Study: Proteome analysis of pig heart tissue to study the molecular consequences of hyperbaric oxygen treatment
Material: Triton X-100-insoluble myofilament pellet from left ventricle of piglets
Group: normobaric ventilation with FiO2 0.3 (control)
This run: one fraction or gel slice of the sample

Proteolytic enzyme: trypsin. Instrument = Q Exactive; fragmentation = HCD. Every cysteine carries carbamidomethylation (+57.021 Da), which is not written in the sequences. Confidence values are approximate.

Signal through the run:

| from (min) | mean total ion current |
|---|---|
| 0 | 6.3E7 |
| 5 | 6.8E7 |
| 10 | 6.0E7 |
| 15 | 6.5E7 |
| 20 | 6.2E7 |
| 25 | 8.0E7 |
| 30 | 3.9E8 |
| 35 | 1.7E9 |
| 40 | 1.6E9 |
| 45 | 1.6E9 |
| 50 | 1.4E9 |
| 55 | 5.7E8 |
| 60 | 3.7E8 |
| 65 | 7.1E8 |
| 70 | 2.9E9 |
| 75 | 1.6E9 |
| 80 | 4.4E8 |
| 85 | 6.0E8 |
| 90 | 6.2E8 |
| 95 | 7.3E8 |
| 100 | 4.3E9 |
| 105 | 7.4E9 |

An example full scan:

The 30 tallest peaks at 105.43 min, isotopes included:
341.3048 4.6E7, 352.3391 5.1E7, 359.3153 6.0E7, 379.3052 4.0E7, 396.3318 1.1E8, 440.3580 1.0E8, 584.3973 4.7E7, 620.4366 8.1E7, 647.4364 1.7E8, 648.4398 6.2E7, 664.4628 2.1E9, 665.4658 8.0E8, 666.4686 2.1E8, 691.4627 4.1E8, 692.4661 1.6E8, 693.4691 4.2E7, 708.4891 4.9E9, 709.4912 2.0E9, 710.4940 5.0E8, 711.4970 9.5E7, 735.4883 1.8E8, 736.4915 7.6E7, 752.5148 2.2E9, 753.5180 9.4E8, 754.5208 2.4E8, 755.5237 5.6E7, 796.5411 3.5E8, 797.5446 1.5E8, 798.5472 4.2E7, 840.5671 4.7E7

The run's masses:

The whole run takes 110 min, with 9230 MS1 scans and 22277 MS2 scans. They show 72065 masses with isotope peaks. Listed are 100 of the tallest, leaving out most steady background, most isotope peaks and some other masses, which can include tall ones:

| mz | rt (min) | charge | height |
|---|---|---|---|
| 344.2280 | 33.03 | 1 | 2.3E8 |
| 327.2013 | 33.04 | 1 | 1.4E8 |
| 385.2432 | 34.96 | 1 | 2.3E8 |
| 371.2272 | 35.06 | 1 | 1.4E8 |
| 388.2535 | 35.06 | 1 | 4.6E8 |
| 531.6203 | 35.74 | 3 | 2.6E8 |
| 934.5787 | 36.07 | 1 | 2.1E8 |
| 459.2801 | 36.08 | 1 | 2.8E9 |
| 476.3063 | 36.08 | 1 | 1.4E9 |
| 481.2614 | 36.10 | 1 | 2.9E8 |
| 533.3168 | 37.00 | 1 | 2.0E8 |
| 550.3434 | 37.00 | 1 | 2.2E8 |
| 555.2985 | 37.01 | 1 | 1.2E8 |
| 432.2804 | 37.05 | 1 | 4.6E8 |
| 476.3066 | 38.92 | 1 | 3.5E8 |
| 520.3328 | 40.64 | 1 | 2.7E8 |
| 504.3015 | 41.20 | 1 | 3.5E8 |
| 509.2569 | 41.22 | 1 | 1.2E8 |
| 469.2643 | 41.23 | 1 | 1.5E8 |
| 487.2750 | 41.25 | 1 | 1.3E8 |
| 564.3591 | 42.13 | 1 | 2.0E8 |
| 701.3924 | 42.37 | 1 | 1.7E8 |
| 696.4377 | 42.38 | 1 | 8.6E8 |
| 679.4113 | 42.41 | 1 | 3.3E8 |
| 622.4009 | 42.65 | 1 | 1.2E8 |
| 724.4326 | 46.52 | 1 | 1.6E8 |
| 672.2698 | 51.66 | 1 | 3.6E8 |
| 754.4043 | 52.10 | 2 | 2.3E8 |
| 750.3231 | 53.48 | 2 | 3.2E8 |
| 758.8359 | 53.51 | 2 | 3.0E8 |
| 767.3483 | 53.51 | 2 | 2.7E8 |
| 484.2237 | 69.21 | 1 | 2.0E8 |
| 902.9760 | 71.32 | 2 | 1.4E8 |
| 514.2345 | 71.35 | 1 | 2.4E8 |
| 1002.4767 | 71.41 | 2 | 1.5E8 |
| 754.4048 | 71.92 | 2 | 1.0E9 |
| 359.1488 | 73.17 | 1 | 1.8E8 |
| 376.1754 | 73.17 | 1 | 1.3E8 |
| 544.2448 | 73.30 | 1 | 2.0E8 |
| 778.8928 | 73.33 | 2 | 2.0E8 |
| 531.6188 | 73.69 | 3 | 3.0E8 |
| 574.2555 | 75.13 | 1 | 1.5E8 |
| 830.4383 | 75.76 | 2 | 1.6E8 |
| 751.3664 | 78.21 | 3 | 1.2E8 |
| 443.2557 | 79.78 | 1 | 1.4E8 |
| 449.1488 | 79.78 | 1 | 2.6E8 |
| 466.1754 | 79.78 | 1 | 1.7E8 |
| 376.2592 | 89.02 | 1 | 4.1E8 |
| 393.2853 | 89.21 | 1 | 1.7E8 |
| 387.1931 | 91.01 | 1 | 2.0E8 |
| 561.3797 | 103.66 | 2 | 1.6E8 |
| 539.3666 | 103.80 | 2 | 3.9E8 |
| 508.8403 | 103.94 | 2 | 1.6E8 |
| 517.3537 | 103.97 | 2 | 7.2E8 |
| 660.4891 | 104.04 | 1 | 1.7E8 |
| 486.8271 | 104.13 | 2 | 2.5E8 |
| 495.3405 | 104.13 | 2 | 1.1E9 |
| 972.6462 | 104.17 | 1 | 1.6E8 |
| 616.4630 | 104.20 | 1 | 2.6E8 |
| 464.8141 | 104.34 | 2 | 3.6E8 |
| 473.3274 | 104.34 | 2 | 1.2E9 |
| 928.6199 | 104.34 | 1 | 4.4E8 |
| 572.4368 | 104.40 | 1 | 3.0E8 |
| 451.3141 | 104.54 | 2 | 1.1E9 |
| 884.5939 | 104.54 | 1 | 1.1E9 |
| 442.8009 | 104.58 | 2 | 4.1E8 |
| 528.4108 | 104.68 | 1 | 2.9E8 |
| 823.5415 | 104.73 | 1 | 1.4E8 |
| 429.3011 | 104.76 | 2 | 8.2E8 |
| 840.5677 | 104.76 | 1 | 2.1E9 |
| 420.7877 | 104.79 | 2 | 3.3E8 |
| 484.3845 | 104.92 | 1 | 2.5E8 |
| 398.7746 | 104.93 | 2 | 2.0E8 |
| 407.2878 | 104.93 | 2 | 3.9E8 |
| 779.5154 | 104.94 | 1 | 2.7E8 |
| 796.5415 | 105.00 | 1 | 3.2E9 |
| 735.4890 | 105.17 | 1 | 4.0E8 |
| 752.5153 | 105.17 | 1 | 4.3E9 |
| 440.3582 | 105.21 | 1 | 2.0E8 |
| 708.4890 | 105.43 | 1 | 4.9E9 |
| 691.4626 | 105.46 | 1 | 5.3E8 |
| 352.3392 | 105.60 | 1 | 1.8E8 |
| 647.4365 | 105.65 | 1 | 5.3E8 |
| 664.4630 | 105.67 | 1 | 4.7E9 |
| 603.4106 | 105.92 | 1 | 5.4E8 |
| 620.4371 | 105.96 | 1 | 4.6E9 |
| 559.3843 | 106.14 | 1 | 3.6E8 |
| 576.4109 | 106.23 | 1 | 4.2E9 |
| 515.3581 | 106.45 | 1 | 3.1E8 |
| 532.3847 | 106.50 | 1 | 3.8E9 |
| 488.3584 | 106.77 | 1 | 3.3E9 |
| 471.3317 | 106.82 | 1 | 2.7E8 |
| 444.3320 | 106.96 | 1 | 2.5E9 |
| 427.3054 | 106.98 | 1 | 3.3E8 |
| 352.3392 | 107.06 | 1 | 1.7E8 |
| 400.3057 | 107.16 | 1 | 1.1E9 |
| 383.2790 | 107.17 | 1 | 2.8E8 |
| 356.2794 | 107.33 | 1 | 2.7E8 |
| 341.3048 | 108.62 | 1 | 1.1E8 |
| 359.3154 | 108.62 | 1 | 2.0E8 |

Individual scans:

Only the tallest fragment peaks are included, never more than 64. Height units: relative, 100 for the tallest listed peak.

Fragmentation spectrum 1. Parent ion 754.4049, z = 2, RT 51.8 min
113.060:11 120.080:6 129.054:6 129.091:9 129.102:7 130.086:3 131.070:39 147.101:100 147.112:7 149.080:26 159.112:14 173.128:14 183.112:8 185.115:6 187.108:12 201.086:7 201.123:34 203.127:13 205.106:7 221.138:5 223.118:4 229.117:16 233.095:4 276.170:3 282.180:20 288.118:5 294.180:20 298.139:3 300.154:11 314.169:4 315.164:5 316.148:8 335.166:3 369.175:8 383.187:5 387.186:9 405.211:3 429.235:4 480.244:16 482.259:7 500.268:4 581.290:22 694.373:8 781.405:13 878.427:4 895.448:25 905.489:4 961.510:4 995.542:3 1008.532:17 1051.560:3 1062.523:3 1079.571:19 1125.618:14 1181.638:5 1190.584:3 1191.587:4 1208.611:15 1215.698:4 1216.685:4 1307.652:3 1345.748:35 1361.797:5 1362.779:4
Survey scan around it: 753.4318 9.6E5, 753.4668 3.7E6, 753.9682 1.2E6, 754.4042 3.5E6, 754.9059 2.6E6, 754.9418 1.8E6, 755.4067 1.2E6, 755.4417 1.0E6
Proposed sequence: LSVEALNSLTGEFK, probability 99%
Source protein: Creatine kinase M-type (CKM, Q5XLD3)
Annotation:
113.060 11 ?
120.080 6 immonium F
129.054 6 ?
129.091 9 ?
129.102 7 y1-H2O
130.086 3 y1-NH3
131.070 39 ?
147.101 100 ?
147.112 7 y1
149.080 26 ?
159.112 14 ?
173.128 14 a2
183.112 8 b2-H2O
185.115 6 ?
187.108 12 ?
201.086 7 ?
201.123 34 b2
203.127 13 ?
205.106 7 ?
221.138 5 ?
223.118 4 ?
229.117 16 ?
233.095 4 ?
276.170 3 y2-H2O
282.180 20 b3-H2O
288.118 5 internal TGE
294.180 20 y2
298.139 3 internal SVE-H2O
300.154 11 internal VEA
314.169 4 internal EAL
315.164 5 internal LNS
316.148 8 internal SVE
335.166 3 ?
369.175 8 ?
383.187 5 ?
387.186 9 internal SVEA
405.211 3 y3-H2O
429.235 4 b4
480.244 16 y4
482.259 7 b5-H2O
500.268 4 b5
581.290 22 y5
694.373 8 y6
781.405 13 y7
878.427 4 y8-NH3
895.448 25 y8
905.489 4 ?
961.510 4 ?
995.542 3 ?
1008.532 17 y9
1051.560 3 ?
1062.523 3 ?
1079.571 19 y10
1125.618 14 ?
1181.638 5 ?
1190.584 3 ?
1191.587 4 y11-NH3
1208.611 15 y11
1215.698 4 ?
1216.685 4 ?
1307.652 3 ?
1345.748 35 ?
1361.797 5 ?
1362.779 4 ?

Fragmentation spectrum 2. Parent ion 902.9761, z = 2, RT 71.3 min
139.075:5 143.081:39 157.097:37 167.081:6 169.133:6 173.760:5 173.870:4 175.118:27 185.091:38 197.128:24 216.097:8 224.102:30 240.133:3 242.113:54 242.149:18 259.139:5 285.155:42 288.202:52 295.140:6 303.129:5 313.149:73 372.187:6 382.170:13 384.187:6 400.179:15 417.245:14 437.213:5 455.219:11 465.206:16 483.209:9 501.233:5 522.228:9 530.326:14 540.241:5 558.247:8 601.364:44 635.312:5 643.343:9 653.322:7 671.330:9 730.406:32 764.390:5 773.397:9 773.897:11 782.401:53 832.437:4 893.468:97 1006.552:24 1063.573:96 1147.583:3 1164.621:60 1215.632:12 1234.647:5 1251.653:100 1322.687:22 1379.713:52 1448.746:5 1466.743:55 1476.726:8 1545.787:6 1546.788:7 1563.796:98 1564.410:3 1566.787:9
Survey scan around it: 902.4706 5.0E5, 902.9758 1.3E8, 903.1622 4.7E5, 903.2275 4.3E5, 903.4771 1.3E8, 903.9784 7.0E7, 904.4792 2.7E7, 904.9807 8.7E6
Proposed sequence: AAVPSGASTGIYEALELR, probability 99%
Source protein: Beta-enolase (ENO3, Q1KYT0)
Annotation:
139.075 5 ?
143.081 39 b2
157.097 37 internal PS-CO
167.081 6 internal PS-H2O
169.133 6 internal VP-CO
173.760 5 ?
173.870 4 ?
175.118 27 y1
185.091 38 internal PS
197.128 24 internal VP
216.097 8 internal SGA
224.102 30 internal PSG-H2O
240.133 3 ?
242.113 54 internal PSG
242.149 18 b3
259.139 5 ?
285.155 42 ?
288.202 52 y2
295.140 6 ?
303.129 5 internal SGAS
313.149 73 internal PSGA
372.187 6 ?
382.170 13 ?
384.187 6 ?
400.179 15 internal PSGAS
417.245 14 y3
437.213 5 ?
455.219 11 ?
465.206 16 ?
483.209 9 ?
501.233 5 ?
522.228 9 ?
530.326 14 y4
540.241 5 ?
558.247 8 ?
601.364 44 y5
635.312 5 ?
643.343 9 ?
653.322 7 ?
671.330 9 ?
730.406 32 y6
764.390 5 ?
773.397 9 y15-H2O 2+
773.897 11 y15-H2O 2+ M+1
782.401 53 y15 2+
832.437 4 ?
893.468 97 y7
1006.552 24 y8
1063.573 96 y9
1147.583 3 ?
1164.621 60 y10
1215.632 12 ?
1234.647 5 ?
1251.653 100 y11
1322.687 22 y12
1379.713 52 y13
1448.746 5 ?
1466.743 55 y14
1476.726 8 ?
1545.787 6 y15-H2O
1546.788 7 y15-H2O M+1
1563.796 98 y15
1564.410 3 ?
1566.787 9 ?

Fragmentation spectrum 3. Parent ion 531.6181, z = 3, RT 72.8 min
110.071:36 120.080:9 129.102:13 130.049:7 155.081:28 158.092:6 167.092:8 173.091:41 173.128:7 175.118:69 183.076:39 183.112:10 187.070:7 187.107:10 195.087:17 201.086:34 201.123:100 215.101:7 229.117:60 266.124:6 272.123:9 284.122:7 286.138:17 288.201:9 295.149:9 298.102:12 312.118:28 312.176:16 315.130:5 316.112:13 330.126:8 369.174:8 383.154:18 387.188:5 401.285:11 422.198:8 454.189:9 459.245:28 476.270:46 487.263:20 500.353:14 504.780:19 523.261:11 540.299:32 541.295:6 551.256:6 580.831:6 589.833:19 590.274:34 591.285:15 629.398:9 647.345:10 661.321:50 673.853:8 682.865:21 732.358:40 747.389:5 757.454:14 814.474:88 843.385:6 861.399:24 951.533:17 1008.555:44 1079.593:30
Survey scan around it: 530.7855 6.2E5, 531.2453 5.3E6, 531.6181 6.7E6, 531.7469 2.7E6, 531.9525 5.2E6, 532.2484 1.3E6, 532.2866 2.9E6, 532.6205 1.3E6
Proposed sequence: VEADVAGHGQEVLIR, probability 99%
Source protein: Myoglobin (MB, P02189)
Annotation:
110.071 36 immonium H
120.080 9 ?
129.102 13 ?
130.049 7 ?
155.081 28 ?
158.092 6 y1-NH3
167.092 8 internal GH-CO
173.091 41 ?
173.128 7 ?
175.118 69 y1
183.076 39 ?
183.112 10 ?
187.070 7 internal AD
187.107 10 internal DV-CO
195.087 17 internal GH
201.086 34 ?
201.123 100 a2
215.101 7 internal DV
229.117 60 b2
266.124 6 internal AGH
272.123 9 ?
284.122 7 ?
286.138 17 internal ADV
288.201 9 y2
295.149 9 ?
298.102 12 internal EAD-H2O
312.118 28 ?
312.176 16 ?
315.130 5 internal GQE
316.112 13 internal EAD
330.126 8 ?
369.174 8 ?
383.154 18 ?
387.188 5 ?
401.285 11 y3
422.198 8 ?
454.189 9 ?
459.245 28 ?
476.270 46 y8 2+
487.263 20 ?
500.353 14 y4
504.780 19 y9 2+
523.261 11 ?
540.299 32 y10 2+
541.295 6 ?
551.256 6 ?
580.831 6 y11-H2O 2+
589.833 19 y11 2+
590.274 34 ?
591.285 15 ?
629.398 9 y5
647.345 10 y12 2+
661.321 50 ?
673.853 8 y13-H2O 2+
682.865 21 y13 2+
732.358 40 ?
747.389 5 y14 2+
757.454 14 y6
814.474 88 y7
843.385 6 ?
861.399 24 ?
951.533 17 y8
1008.555 44 y9
1079.593 30 y10
Likely also present: EAEAAMFHR, 2+, precursor 531.25. Ions: 201.086 b2 | 312.176 y2 | 330.126 b3 | 459.245 y3 | 661.321 y5 | 732.358 y6 | 861.399 y7

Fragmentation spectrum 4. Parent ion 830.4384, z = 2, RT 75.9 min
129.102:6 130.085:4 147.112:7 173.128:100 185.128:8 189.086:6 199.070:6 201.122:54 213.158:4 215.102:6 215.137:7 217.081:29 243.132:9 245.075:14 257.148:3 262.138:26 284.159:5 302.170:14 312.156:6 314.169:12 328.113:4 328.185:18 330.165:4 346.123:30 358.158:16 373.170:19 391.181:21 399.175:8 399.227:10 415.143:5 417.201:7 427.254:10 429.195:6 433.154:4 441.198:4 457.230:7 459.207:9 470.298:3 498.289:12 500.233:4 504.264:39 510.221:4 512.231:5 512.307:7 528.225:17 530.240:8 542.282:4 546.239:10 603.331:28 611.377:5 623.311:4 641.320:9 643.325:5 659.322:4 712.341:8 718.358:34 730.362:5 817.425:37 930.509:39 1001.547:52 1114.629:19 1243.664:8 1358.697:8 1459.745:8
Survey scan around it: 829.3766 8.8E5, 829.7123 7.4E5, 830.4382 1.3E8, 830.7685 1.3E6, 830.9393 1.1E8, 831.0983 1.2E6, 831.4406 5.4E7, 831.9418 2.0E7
Proposed sequence: SLTDELALVDVLEDK, probability 99%
Source protein: L-lactate dehydrogenase B chain (LDHB, P00336)
Annotation:
129.102 6 y1-H2O
130.085 4 y1-NH3
147.112 7 y1
173.128 100 a2
185.128 8 internal LA
189.086 6 internal TD-CO
199.070 6 internal TD-H2O
201.122 54 b2
213.158 4 internal LV
215.102 6 internal VD
215.137 7 internal LT
217.081 29 internal TD
243.132 9 internal EL
245.075 14 internal DE
257.148 3 ?
262.138 26 y2
284.159 5 b3-H2O
302.170 14 b3
312.156 6 internal LTD-H2O
314.169 12 internal ELA
328.113 4 internal TDE-H2O
328.185 18 internal LVD
330.165 4 internal LTD
346.123 30 internal TDE
358.158 16 internal DEL
373.170 19 y3-H2O
391.181 21 y3
399.175 8 ?
399.227 10 ?
415.143 5 ?
417.201 7 b4
427.254 10 internal ELAL
429.195 6 internal DELA
433.154 4 ?
441.198 4 ?
457.230 7 internal DVLE
459.207 9 internal LTDE
470.298 3 ?
498.289 12 ?
500.233 4 ?
504.264 39 y4
510.221 4 ?
512.231 5 ?
512.307 7 ?
528.225 17 b5-H2O
530.240 8 ?
542.282 4 ?
546.239 10 b5
603.331 28 y5
611.377 5 ?
623.311 4 ?
641.320 9 ?
643.325 5 ?
659.322 4 b6
712.341 8 b7-H2O
718.358 34 y6
730.362 5 b7
817.425 37 y7
930.509 39 y8
1001.547 52 y9
1114.629 19 y10
1243.664 8 y11
1358.697 8 y12
1459.745 8 y13

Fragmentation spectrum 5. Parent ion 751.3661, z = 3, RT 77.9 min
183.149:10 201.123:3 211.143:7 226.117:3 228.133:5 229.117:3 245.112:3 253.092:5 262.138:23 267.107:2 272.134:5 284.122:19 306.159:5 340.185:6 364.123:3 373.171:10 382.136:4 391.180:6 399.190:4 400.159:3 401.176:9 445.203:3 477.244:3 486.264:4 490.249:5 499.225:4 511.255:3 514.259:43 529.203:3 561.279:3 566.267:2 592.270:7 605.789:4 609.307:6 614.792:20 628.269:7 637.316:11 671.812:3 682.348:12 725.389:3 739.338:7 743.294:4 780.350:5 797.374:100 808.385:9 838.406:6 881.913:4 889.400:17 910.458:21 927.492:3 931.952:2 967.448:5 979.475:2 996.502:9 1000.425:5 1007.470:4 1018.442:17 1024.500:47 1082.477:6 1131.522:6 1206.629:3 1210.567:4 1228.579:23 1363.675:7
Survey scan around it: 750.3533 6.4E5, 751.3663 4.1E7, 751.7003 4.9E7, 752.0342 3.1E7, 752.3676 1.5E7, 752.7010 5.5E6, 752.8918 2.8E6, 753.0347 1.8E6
Proposed sequence: RDELPADLNPLEHDFVEDK, probability 99%
Source protein: Albumin (ALB, P08835)
Annotation:
183.149 10 internal LP-CO
201.123 3 internal DL-CO
211.143 7 internal LP
226.117 3 ?
228.133 5 internal LN
229.117 3 internal DL
245.112 3 y2-NH3
253.092 5 internal HD
262.138 23 y2
267.107 2 internal EH
272.134 5 b2
284.122 19 internal PAD
306.159 5 b5 2+
340.185 6 internal ELP
364.123 3 internal EHD-H2O
373.171 10 y3-H2O
382.136 4 internal EHD
391.180 6 y3
399.190 4 b7 2+
400.159 3 internal HDF
401.176 9 b3
445.203 3 y7 2+
477.244 3 internal PLEH
486.264 4 a4
490.249 5 y4
499.225 4 internal HDFV
511.255 3 ?
514.259 43 b4
529.203 3 internal EHDF
561.279 3 b10 2+
566.267 2 y9 2+
592.270 7 internal PLEHD
605.789 4 y10-H2O 2+
609.307 6 b11-NH3 2+
614.792 20 y10 2+
628.269 7 ?
637.316 11 y5
671.812 3 y11 2+
682.348 12 b6
725.389 3 ?
739.338 7 internal PLEHDF
743.294 4 ?
780.350 5 b7-NH3
797.374 100 b7
808.385 9 b14 2+
838.406 6 ?
881.913 4 b15 2+
889.400 17 y7
910.458 21 b8
927.492 3 ?
931.952 2 ?
967.448 5 ?
979.475 2 ?
996.502 9 a9
1000.425 5 y8-H2O
1007.470 4 b9-NH3
1018.442 17 y8
1024.500 47 b9
1082.477 6 ?
1131.522 6 y9
1206.629 3 ?
1210.567 4 y10-H2O
1228.579 23 y10
1363.675 7 b12

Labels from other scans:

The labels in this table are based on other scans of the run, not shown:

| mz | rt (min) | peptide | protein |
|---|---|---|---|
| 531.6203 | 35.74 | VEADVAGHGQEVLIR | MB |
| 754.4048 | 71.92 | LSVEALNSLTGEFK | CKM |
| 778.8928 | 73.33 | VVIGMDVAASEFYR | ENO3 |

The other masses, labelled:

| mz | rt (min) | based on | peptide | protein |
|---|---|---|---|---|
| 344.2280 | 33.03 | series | likely a PEG-type polymer or detergent, one of a series 44.026 Da apart in neutral mass | - |
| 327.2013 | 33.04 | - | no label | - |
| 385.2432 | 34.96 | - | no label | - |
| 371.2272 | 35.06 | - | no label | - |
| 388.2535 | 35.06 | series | likely a PEG-type polymer or detergent, one of a series 44.026 Da apart in neutral mass | - |
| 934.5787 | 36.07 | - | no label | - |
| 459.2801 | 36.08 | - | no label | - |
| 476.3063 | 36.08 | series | likely a PEG-type polymer or detergent, one of a series 44.026 Da apart in neutral mass | - |
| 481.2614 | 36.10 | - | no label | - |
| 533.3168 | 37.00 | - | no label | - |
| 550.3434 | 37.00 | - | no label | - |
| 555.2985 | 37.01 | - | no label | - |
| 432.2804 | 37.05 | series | likely a PEG-type polymer or detergent, one of a series 44.026 Da apart in neutral mass | - |
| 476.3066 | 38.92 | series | likely a PEG-type polymer or detergent, one of a series 44.026 Da apart in neutral mass | - |
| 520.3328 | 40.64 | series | likely a PEG-type polymer or detergent, one of a series 44.026 Da apart in neutral mass | - |
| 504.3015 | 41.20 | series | likely a PEG-type polymer or detergent, one of a series 44.026 Da apart in neutral mass | - |
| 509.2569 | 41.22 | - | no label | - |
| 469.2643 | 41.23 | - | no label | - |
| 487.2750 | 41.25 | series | likely a PEG-type polymer or detergent, one of a series 44.026 Da apart in neutral mass | - |
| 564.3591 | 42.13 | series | likely a PEG-type polymer or detergent, one of a series 44.026 Da apart in neutral mass | - |
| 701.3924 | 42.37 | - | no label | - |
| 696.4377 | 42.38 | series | likely a PEG-type polymer or detergent, one of a series 44.026 Da apart in neutral mass | - |
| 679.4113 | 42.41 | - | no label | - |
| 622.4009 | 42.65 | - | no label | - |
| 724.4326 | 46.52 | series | likely a PEG-type polymer or detergent, one of a series 44.026 Da apart in neutral mass | - |
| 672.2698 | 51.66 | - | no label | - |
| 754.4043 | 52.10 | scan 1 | LSVEALNSLTGEFK | CKM |
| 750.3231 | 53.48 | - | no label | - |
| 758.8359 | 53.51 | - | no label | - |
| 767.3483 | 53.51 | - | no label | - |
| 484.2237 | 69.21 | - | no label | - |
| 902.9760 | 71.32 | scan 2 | AAVPSGASTGIYEALELR | ENO3 |
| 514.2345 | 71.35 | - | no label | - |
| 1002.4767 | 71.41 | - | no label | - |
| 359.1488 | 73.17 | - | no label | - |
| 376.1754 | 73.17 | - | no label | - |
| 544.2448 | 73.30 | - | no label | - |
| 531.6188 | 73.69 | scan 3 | VEADVAGHGQEVLIR | MB |
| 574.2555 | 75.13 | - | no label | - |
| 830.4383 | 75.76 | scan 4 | SLTDELALVDVLEDK | LDHB |
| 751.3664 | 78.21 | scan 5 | RDELPADLNPLEHDFVEDK | ALB |
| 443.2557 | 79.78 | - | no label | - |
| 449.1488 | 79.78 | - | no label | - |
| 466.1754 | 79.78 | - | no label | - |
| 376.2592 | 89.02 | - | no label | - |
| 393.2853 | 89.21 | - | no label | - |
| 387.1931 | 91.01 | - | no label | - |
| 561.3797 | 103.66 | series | likely a PEG-type polymer or detergent, one of a series 44.026 Da apart in neutral mass | - |
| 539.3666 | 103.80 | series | likely a PEG-type polymer or detergent, one of a series 44.026 Da apart in neutral mass | - |
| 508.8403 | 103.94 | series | likely a PEG-type polymer or detergent, one of a series 44.026 Da apart in neutral mass | - |
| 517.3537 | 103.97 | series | likely a PEG-type polymer or detergent, one of a series 44.026 Da apart in neutral mass | - |
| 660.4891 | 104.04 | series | likely a PEG-type polymer or detergent, one of a series 44.026 Da apart in neutral mass | - |
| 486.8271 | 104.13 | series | likely a PEG-type polymer or detergent, one of a series 44.026 Da apart in neutral mass | - |
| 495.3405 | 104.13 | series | likely a PEG-type polymer or detergent, one of a series 44.026 Da apart in neutral mass | - |
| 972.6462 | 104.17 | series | likely a PEG-type polymer or detergent, one of a series 44.026 Da apart in neutral mass | - |
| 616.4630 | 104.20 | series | likely a PEG-type polymer or detergent, one of a series 44.026 Da apart in neutral mass | - |
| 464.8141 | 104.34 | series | likely a PEG-type polymer or detergent, one of a series 44.026 Da apart in neutral mass | - |
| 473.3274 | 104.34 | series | likely a PEG-type polymer or detergent, one of a series 44.026 Da apart in neutral mass | - |
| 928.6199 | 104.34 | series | likely a PEG-type polymer or detergent, one of a series 44.026 Da apart in neutral mass | - |
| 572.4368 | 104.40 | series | likely a PEG-type polymer or detergent, one of a series 44.026 Da apart in neutral mass | - |
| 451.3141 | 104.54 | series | likely a PEG-type polymer or detergent, one of a series 44.026 Da apart in neutral mass | - |
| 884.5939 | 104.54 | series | likely a PEG-type polymer or detergent, one of a series 44.026 Da apart in neutral mass | - |
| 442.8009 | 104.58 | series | likely a PEG-type polymer or detergent, one of a series 44.026 Da apart in neutral mass | - |
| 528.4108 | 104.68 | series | likely a PEG-type polymer or detergent, one of a series 44.026 Da apart in neutral mass | - |
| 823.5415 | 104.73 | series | likely a PEG-type polymer or detergent, one of a series 44.026 Da apart in neutral mass | - |
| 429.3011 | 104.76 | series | likely a PEG-type polymer or detergent, one of a series 44.026 Da apart in neutral mass | - |
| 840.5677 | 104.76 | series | likely a PEG-type polymer or detergent, one of a series 44.026 Da apart in neutral mass | - |
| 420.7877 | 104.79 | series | likely a PEG-type polymer or detergent, one of a series 44.026 Da apart in neutral mass | - |
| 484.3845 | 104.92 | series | likely a PEG-type polymer or detergent, one of a series 44.026 Da apart in neutral mass | - |
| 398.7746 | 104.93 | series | likely a PEG-type polymer or detergent, one of a series 44.026 Da apart in neutral mass | - |
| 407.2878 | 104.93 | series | likely a PEG-type polymer or detergent, one of a series 44.026 Da apart in neutral mass | - |
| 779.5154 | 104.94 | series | likely a PEG-type polymer or detergent, one of a series 44.026 Da apart in neutral mass | - |
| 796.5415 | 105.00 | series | likely a PEG-type polymer or detergent, one of a series 44.026 Da apart in neutral mass | - |
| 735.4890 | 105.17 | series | likely a PEG-type polymer or detergent, one of a series 44.026 Da apart in neutral mass | - |
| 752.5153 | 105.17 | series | likely a PEG-type polymer or detergent, one of a series 44.026 Da apart in neutral mass | - |
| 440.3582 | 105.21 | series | likely a PEG-type polymer or detergent, one of a series 44.026 Da apart in neutral mass | - |
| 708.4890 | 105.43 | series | likely a PEG-type polymer or detergent, one of a series 44.026 Da apart in neutral mass | - |
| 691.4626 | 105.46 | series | likely a PEG-type polymer or detergent, one of a series 44.026 Da apart in neutral mass | - |
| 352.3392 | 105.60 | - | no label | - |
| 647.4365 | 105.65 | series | likely a PEG-type polymer or detergent, one of a series 44.026 Da apart in neutral mass | - |
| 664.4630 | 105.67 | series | likely a PEG-type polymer or detergent, one of a series 44.026 Da apart in neutral mass | - |
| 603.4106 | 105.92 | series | likely a PEG-type polymer or detergent, one of a series 44.026 Da apart in neutral mass | - |
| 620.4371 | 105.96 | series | likely a PEG-type polymer or detergent, one of a series 44.026 Da apart in neutral mass | - |
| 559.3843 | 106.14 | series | likely a PEG-type polymer or detergent, one of a series 44.026 Da apart in neutral mass | - |
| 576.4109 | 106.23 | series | likely a PEG-type polymer or detergent, one of a series 44.026 Da apart in neutral mass | - |
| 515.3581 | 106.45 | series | likely a PEG-type polymer or detergent, one of a series 44.026 Da apart in neutral mass | - |
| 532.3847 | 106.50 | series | likely a PEG-type polymer or detergent, one of a series 44.026 Da apart in neutral mass | - |
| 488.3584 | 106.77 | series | likely a PEG-type polymer or detergent, one of a series 44.026 Da apart in neutral mass | - |
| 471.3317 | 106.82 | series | likely a PEG-type polymer or detergent, one of a series 44.026 Da apart in neutral mass | - |
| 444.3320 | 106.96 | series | likely a PEG-type polymer or detergent, one of a series 44.026 Da apart in neutral mass | - |
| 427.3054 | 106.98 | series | likely a PEG-type polymer or detergent, one of a series 44.026 Da apart in neutral mass | - |
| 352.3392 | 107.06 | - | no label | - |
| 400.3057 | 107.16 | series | likely a PEG-type polymer or detergent, one of a series 44.026 Da apart in neutral mass | - |
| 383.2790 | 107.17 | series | likely a PEG-type polymer or detergent, one of a series 44.026 Da apart in neutral mass | - |
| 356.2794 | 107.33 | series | likely a PEG-type polymer or detergent, one of a series 44.026 Da apart in neutral mass | - |
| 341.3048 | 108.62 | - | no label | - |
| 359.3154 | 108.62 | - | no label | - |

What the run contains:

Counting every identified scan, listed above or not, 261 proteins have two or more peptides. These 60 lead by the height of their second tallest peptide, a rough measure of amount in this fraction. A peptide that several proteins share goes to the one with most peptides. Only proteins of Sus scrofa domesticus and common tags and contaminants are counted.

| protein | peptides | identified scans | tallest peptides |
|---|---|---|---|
| Beta-enolase (ENO3, Q1KYT0) | 12 | 128 | 2.0E8 1.4E8 1.1E7 |
| Hemoglobin subunit alpha (HBA, P01965) | 3 | 79 | 8.2E7 6.3E7 1.3E6 |
| Myoglobin (MB, P02189) | 12 | 202 | 3.0E8 6.2E7 1.9E7 |
| Alpha-crystallin B chain (CRYAB, Q7M2W6) | 12 | 146 | 1.3E8 6.0E7 3.8E7 |
| ATP synthase F(1) complex subunit alpha, mitochondrial (ATP5F1A, P80021) | 20 | 183 | 4.6E7 4.2E7 3.1E7 |
| Dehydrogenase/reductase SDR family member 4 (DHRS4, Q8WNV7) | 7 | 42 | 8.2E7 4.0E7 6.2E6 |
| Creatine kinase M-type (CKM, Q5XLD3) | 19 | 215 | 1.0E9 3.9E7 2.3E7 |
| Globin domain-containing protein (LOC100515788, A0A8D0K794) | 10 | 110 | 4.9E7 3.9E7 3.5E7 |
| Malate dehydrogenase, cytoplasmic (MDH1, P11708) | 8 | 54 | 4.4E7 3.1E7 7.5E6 |
| Glyceraldehyde-3-phosphate dehydrogenase (GAPDH, P00355) | 19 | 102 | 6.3E7 2.9E7 9.1E6 |
| Non-selective voltage-gated ion channel VDAC1 (VDAC1, Q9MZ16) | 9 | 39 | 8.9E7 2.8E7 4.0E6 |
| Troponin T, cardiac muscle (Tnnt2, H8WGD3) | 10 | 65 | 4.7E7 2.7E7 1.7E7 |
| Albumin (ALB, P08835) | 14 | 53 | 1.2E8 2.7E7 2.3E7 |
| Multifunctional fusion protein (PKM, A0A8D0Y5R0) | 24 | 85 | 4.2E7 2.2E7 2.0E7 |
| Fructose-bisphosphate aldolase (ALDOA, A0A8D1HN75) | 14 | 86 | 5.0E7 2.0E7 8.4E6 |
| Aspartate aminotransferase, mitochondrial (GOT2, P00506) | 12 | 101 | 3.6E7 1.9E7 1.2E7 |
| Trifunctional enzyme subunit alpha, mitochondrial (HADHA, Q29554) | 12 | 37 | 4.0E7 1.9E7 7.4E6 |
| Sarcoplasmic/endoplasmic reticulum calcium ATPase 2 (ATP2A2, P11607) | 17 | 79 | 6.7E7 1.7E7 1.1E7 |
| Phosphoglycerate kinase 1 (PGK1, Q7SIB7) | 5 | 27 | 3.1E7 1.6E7 1.0E7 |
| Triosephosphate isomerase (A0A8D1F0K8) | 11 | 33 | 2.4E7 1.5E7 6.0E6 |
| Serotransferrin (TF, P09571) | 7 | 22 | 2.2E7 1.5E7 3.5E6 |
| Actin, alpha skeletal muscle (ACTA1, P68137) | 20 | 204 | 1.1E8 1.4E7 1.3E7 |
| Myosin-7 (MYH7, P79293) | 76 | 277 | 2.1E7 1.3E7 9.3E6 |
| Enoyl-CoA hydratase, mitochondrial (A0A8D0VUG3) | 6 | 21 | 1.4E7 1.3E7 4.0E6 |
| L-lactate dehydrogenase B chain (LDHB, P00336) | 14 | 96 | 1.6E8 1.1E7 6.2E6 |
| Aconitate hydratase, mitochondrial (ACO2, P16276) | 27 | 86 | 3.2E7 1.1E7 5.8E6 |
| Isocitrate dehydrogenase [NADP], mitochondrial (IDH2, P33198) | 14 | 68 | 1.4E7 1.1E7 1.1E7 |
| ADP/ATP translocase (SLC25A4, A0A4X1VRN7) | 15 | 65 | 3.6E7 1.1E7 6.1E6 |
| NAD(P) transhydrogenase, mitochondrial (NNT, A0A8D0XT88) | 10 | 17 | 1.4E7 1.1E7 5.4E6 |
| D-beta-hydroxybutyrate dehydrogenase, mitochondrial (BDH1, A0A8D1QNX0) | 3 | 7 | 3.3E7 1.1E7 9.8E5 |
| Aspartate aminotransferase, cytoplasmic (GOT1, P00503) | 9 | 28 | 2.3E7 1.0E7 5.0E6 |
| Malate dehydrogenase, mitochondrial (MDH2, P00346) | 17 | 93 | 1.7E7 9.7E6 5.3E6 |
| Sarcalumenin (SRL, F1RK48) | 9 | 29 | 2.7E7 9.5E6 7.7E6 |
| Creatine kinase S-type, mitochondrial (CKMT2, A0A8D0TDG9) | 10 | 36 | 1.7E7 8.9E6 4.6E6 |
| Tubulin beta chain (TUBB, Q767L7) | 12 | 21 | 1.0E7 8.3E6 6.3E6 |
| MYL2 (MYL2, Q8MHY0) | 11 | 27 | 1.2E7 8.1E6 3.2E6 |
| Trifunctional enzyme subunit beta, mitochondrial (LCTHIO, Q9TUF6) | 11 | 24 | 2.4E7 8.0E6 5.6E6 |
| Tropomyosin alpha-1 chain (TPM1, P42639) | 18 | 46 | 9.2E6 7.5E6 7.4E6 |
| Non-selective voltage-gated ion channel VDAC2 (VDAC2, Q9MZ15) | 8 | 37 | 9.7E7 7.4E6 5.9E6 |
| NADH dehydrogenase [ubiquinone] flavoprotein 1, mitochondrial (NDUFV1, A0A8D1GLK1) | 5 | 17 | 1.3E7 7.0E6 2.6E6 |
| Fumarate hydratase, mitochondrial (FH, P10173) | 10 | 61 | 9.0E6 6.9E6 5.7E6 |
| ATP synthase subunit beta (ATP5F1B, K7GLT8) | 21 | 83 | 2.3E7 6.8E6 6.5E6 |
| Cytochrome c oxidase subunit 5A, mitochondrial (COX5A, A0A4X1TPC0) | 4 | 15 | 1.9E7 6.7E6 3.2E5 |
| Tubulin alpha-1A chain (TUBA1A, P02550) | 8 | 22 | 1.2E7 6.5E6 3.5E6 |
| Phosphoglucomutase-1 (A0A480K2R3) | 3 | 12 | 8.2E6 6.3E6 6.9E5 |
| Superoxide dismutase [Cu-Zn] (SOD1, P04178) | 3 | 11 | 4.6E7 6.3E6 2.6E6 |
| Calumenin (CALU, A0A8D1ZIL3) | 3 | 9 | 9.2E6 6.3E6 1.8E6 |
| Annexin (A0A8D0ZKN2) | 5 | 13 | 8.9E6 6.1E6 5.1E6 |
| Dihydrolipoyl dehydrogenase (A0A8D1KVU4) | 6 | 12 | 1.7E7 6.0E6 5.9E6 |
| Galectin-1 (LGALS1, Q49I35) | 3 | 9 | 7.3E7 6.0E6 4.1E4 |
| Myomesin 2 (MYOM2, A0A8D1E6J6) | 10 | 19 | 7.4E6 5.8E6 1.9E6 |
| ATP synthase subunit b (A0A4X1TA12) | 4 | 21 | 9.6E6 5.4E6 3.4E5 |
| Heat shock protein beta-1 (HSPB1, Q5S1U1) | 4 | 6 | 1.1E7 5.4E6 1.6E6 |
| Histidine triad nucleotide binding protein 2 (HINT2, A0A4X1VTQ0) | 3 | 10 | 2.5E7 5.3E6 1.5E6 |
| Apolipoprotein A-I (APOA1, P18648) | 5 | 15 | 6.2E6 5.2E6 4.8E6 |
| Very long-chain specific acyl-CoA dehydrogenase, mitochondrial (ACADVL, A0A0B8RTA8) | 7 | 23 | 6.8E6 4.8E6 1.4E6 |
| Superoxide dismutase (A0A480YQL4) | 5 | 16 | 6.6E6 4.7E6 1.8E6 |
| Hexokinase-2 (HKDC1, A0A8D0YV73) | 7 | 10 | 5.2E6 4.7E6 2.7E6 |
| AHNAK nucleoprotein (AHNAK, A0ABB5UP96) | 6 | 20 | 9.6E6 4.5E6 1.7E6 |
| Acetyl-CoA acyltransferase 2 (ACAA2, A0A8D0NUH5) | 5 | 29 | 5.4E6 4.4E6 9.8E5 |

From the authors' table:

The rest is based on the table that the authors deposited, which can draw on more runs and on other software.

Title: Left ventricular heart proteome of piglets after hyperbaric oxygen ventilation versus normobaric ventilation

Anaesthetised piglets were ventilated for 240 minutes under hyperbaric hyperoxic conditions, and controls were ventilated at normal pressure with 30% inspired oxygen. The left ventricle was then analysed as whole tissue. The experiment tested whether raising tissue oxygen remodels the heart broadly, or whether its effects on mitochondrial oxidative phosphorylation complexes happen without changes in protein amounts.

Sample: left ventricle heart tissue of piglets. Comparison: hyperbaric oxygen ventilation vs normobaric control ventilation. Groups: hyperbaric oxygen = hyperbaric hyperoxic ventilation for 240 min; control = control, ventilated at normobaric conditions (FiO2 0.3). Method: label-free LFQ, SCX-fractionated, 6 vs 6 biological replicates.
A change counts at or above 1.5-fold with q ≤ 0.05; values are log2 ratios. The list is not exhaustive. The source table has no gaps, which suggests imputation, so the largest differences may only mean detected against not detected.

Of 3525 proteins tested, none was higher and 1 lower in “hyperbaric oxygen” than in “control”.

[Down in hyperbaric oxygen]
gene	accession	protein	log2_fold_change
TRANK1	F1RRD4	Tetratricopeptide repeat and ankyrin repeat containing 1	-2.7

Almost nothing differs between the two groups; tetratricopeptide repeat and ankyrin repeat containing 1 (TRANK1) shows a clear change and is lower after hyperbaric oxygen. Mitochondrial and oxidative phosphorylation proteins as a class are unchanged over this short exposure. The treated and control groups are separate animals, so a difference between individuals or litters cannot be fully excluded for a single protein.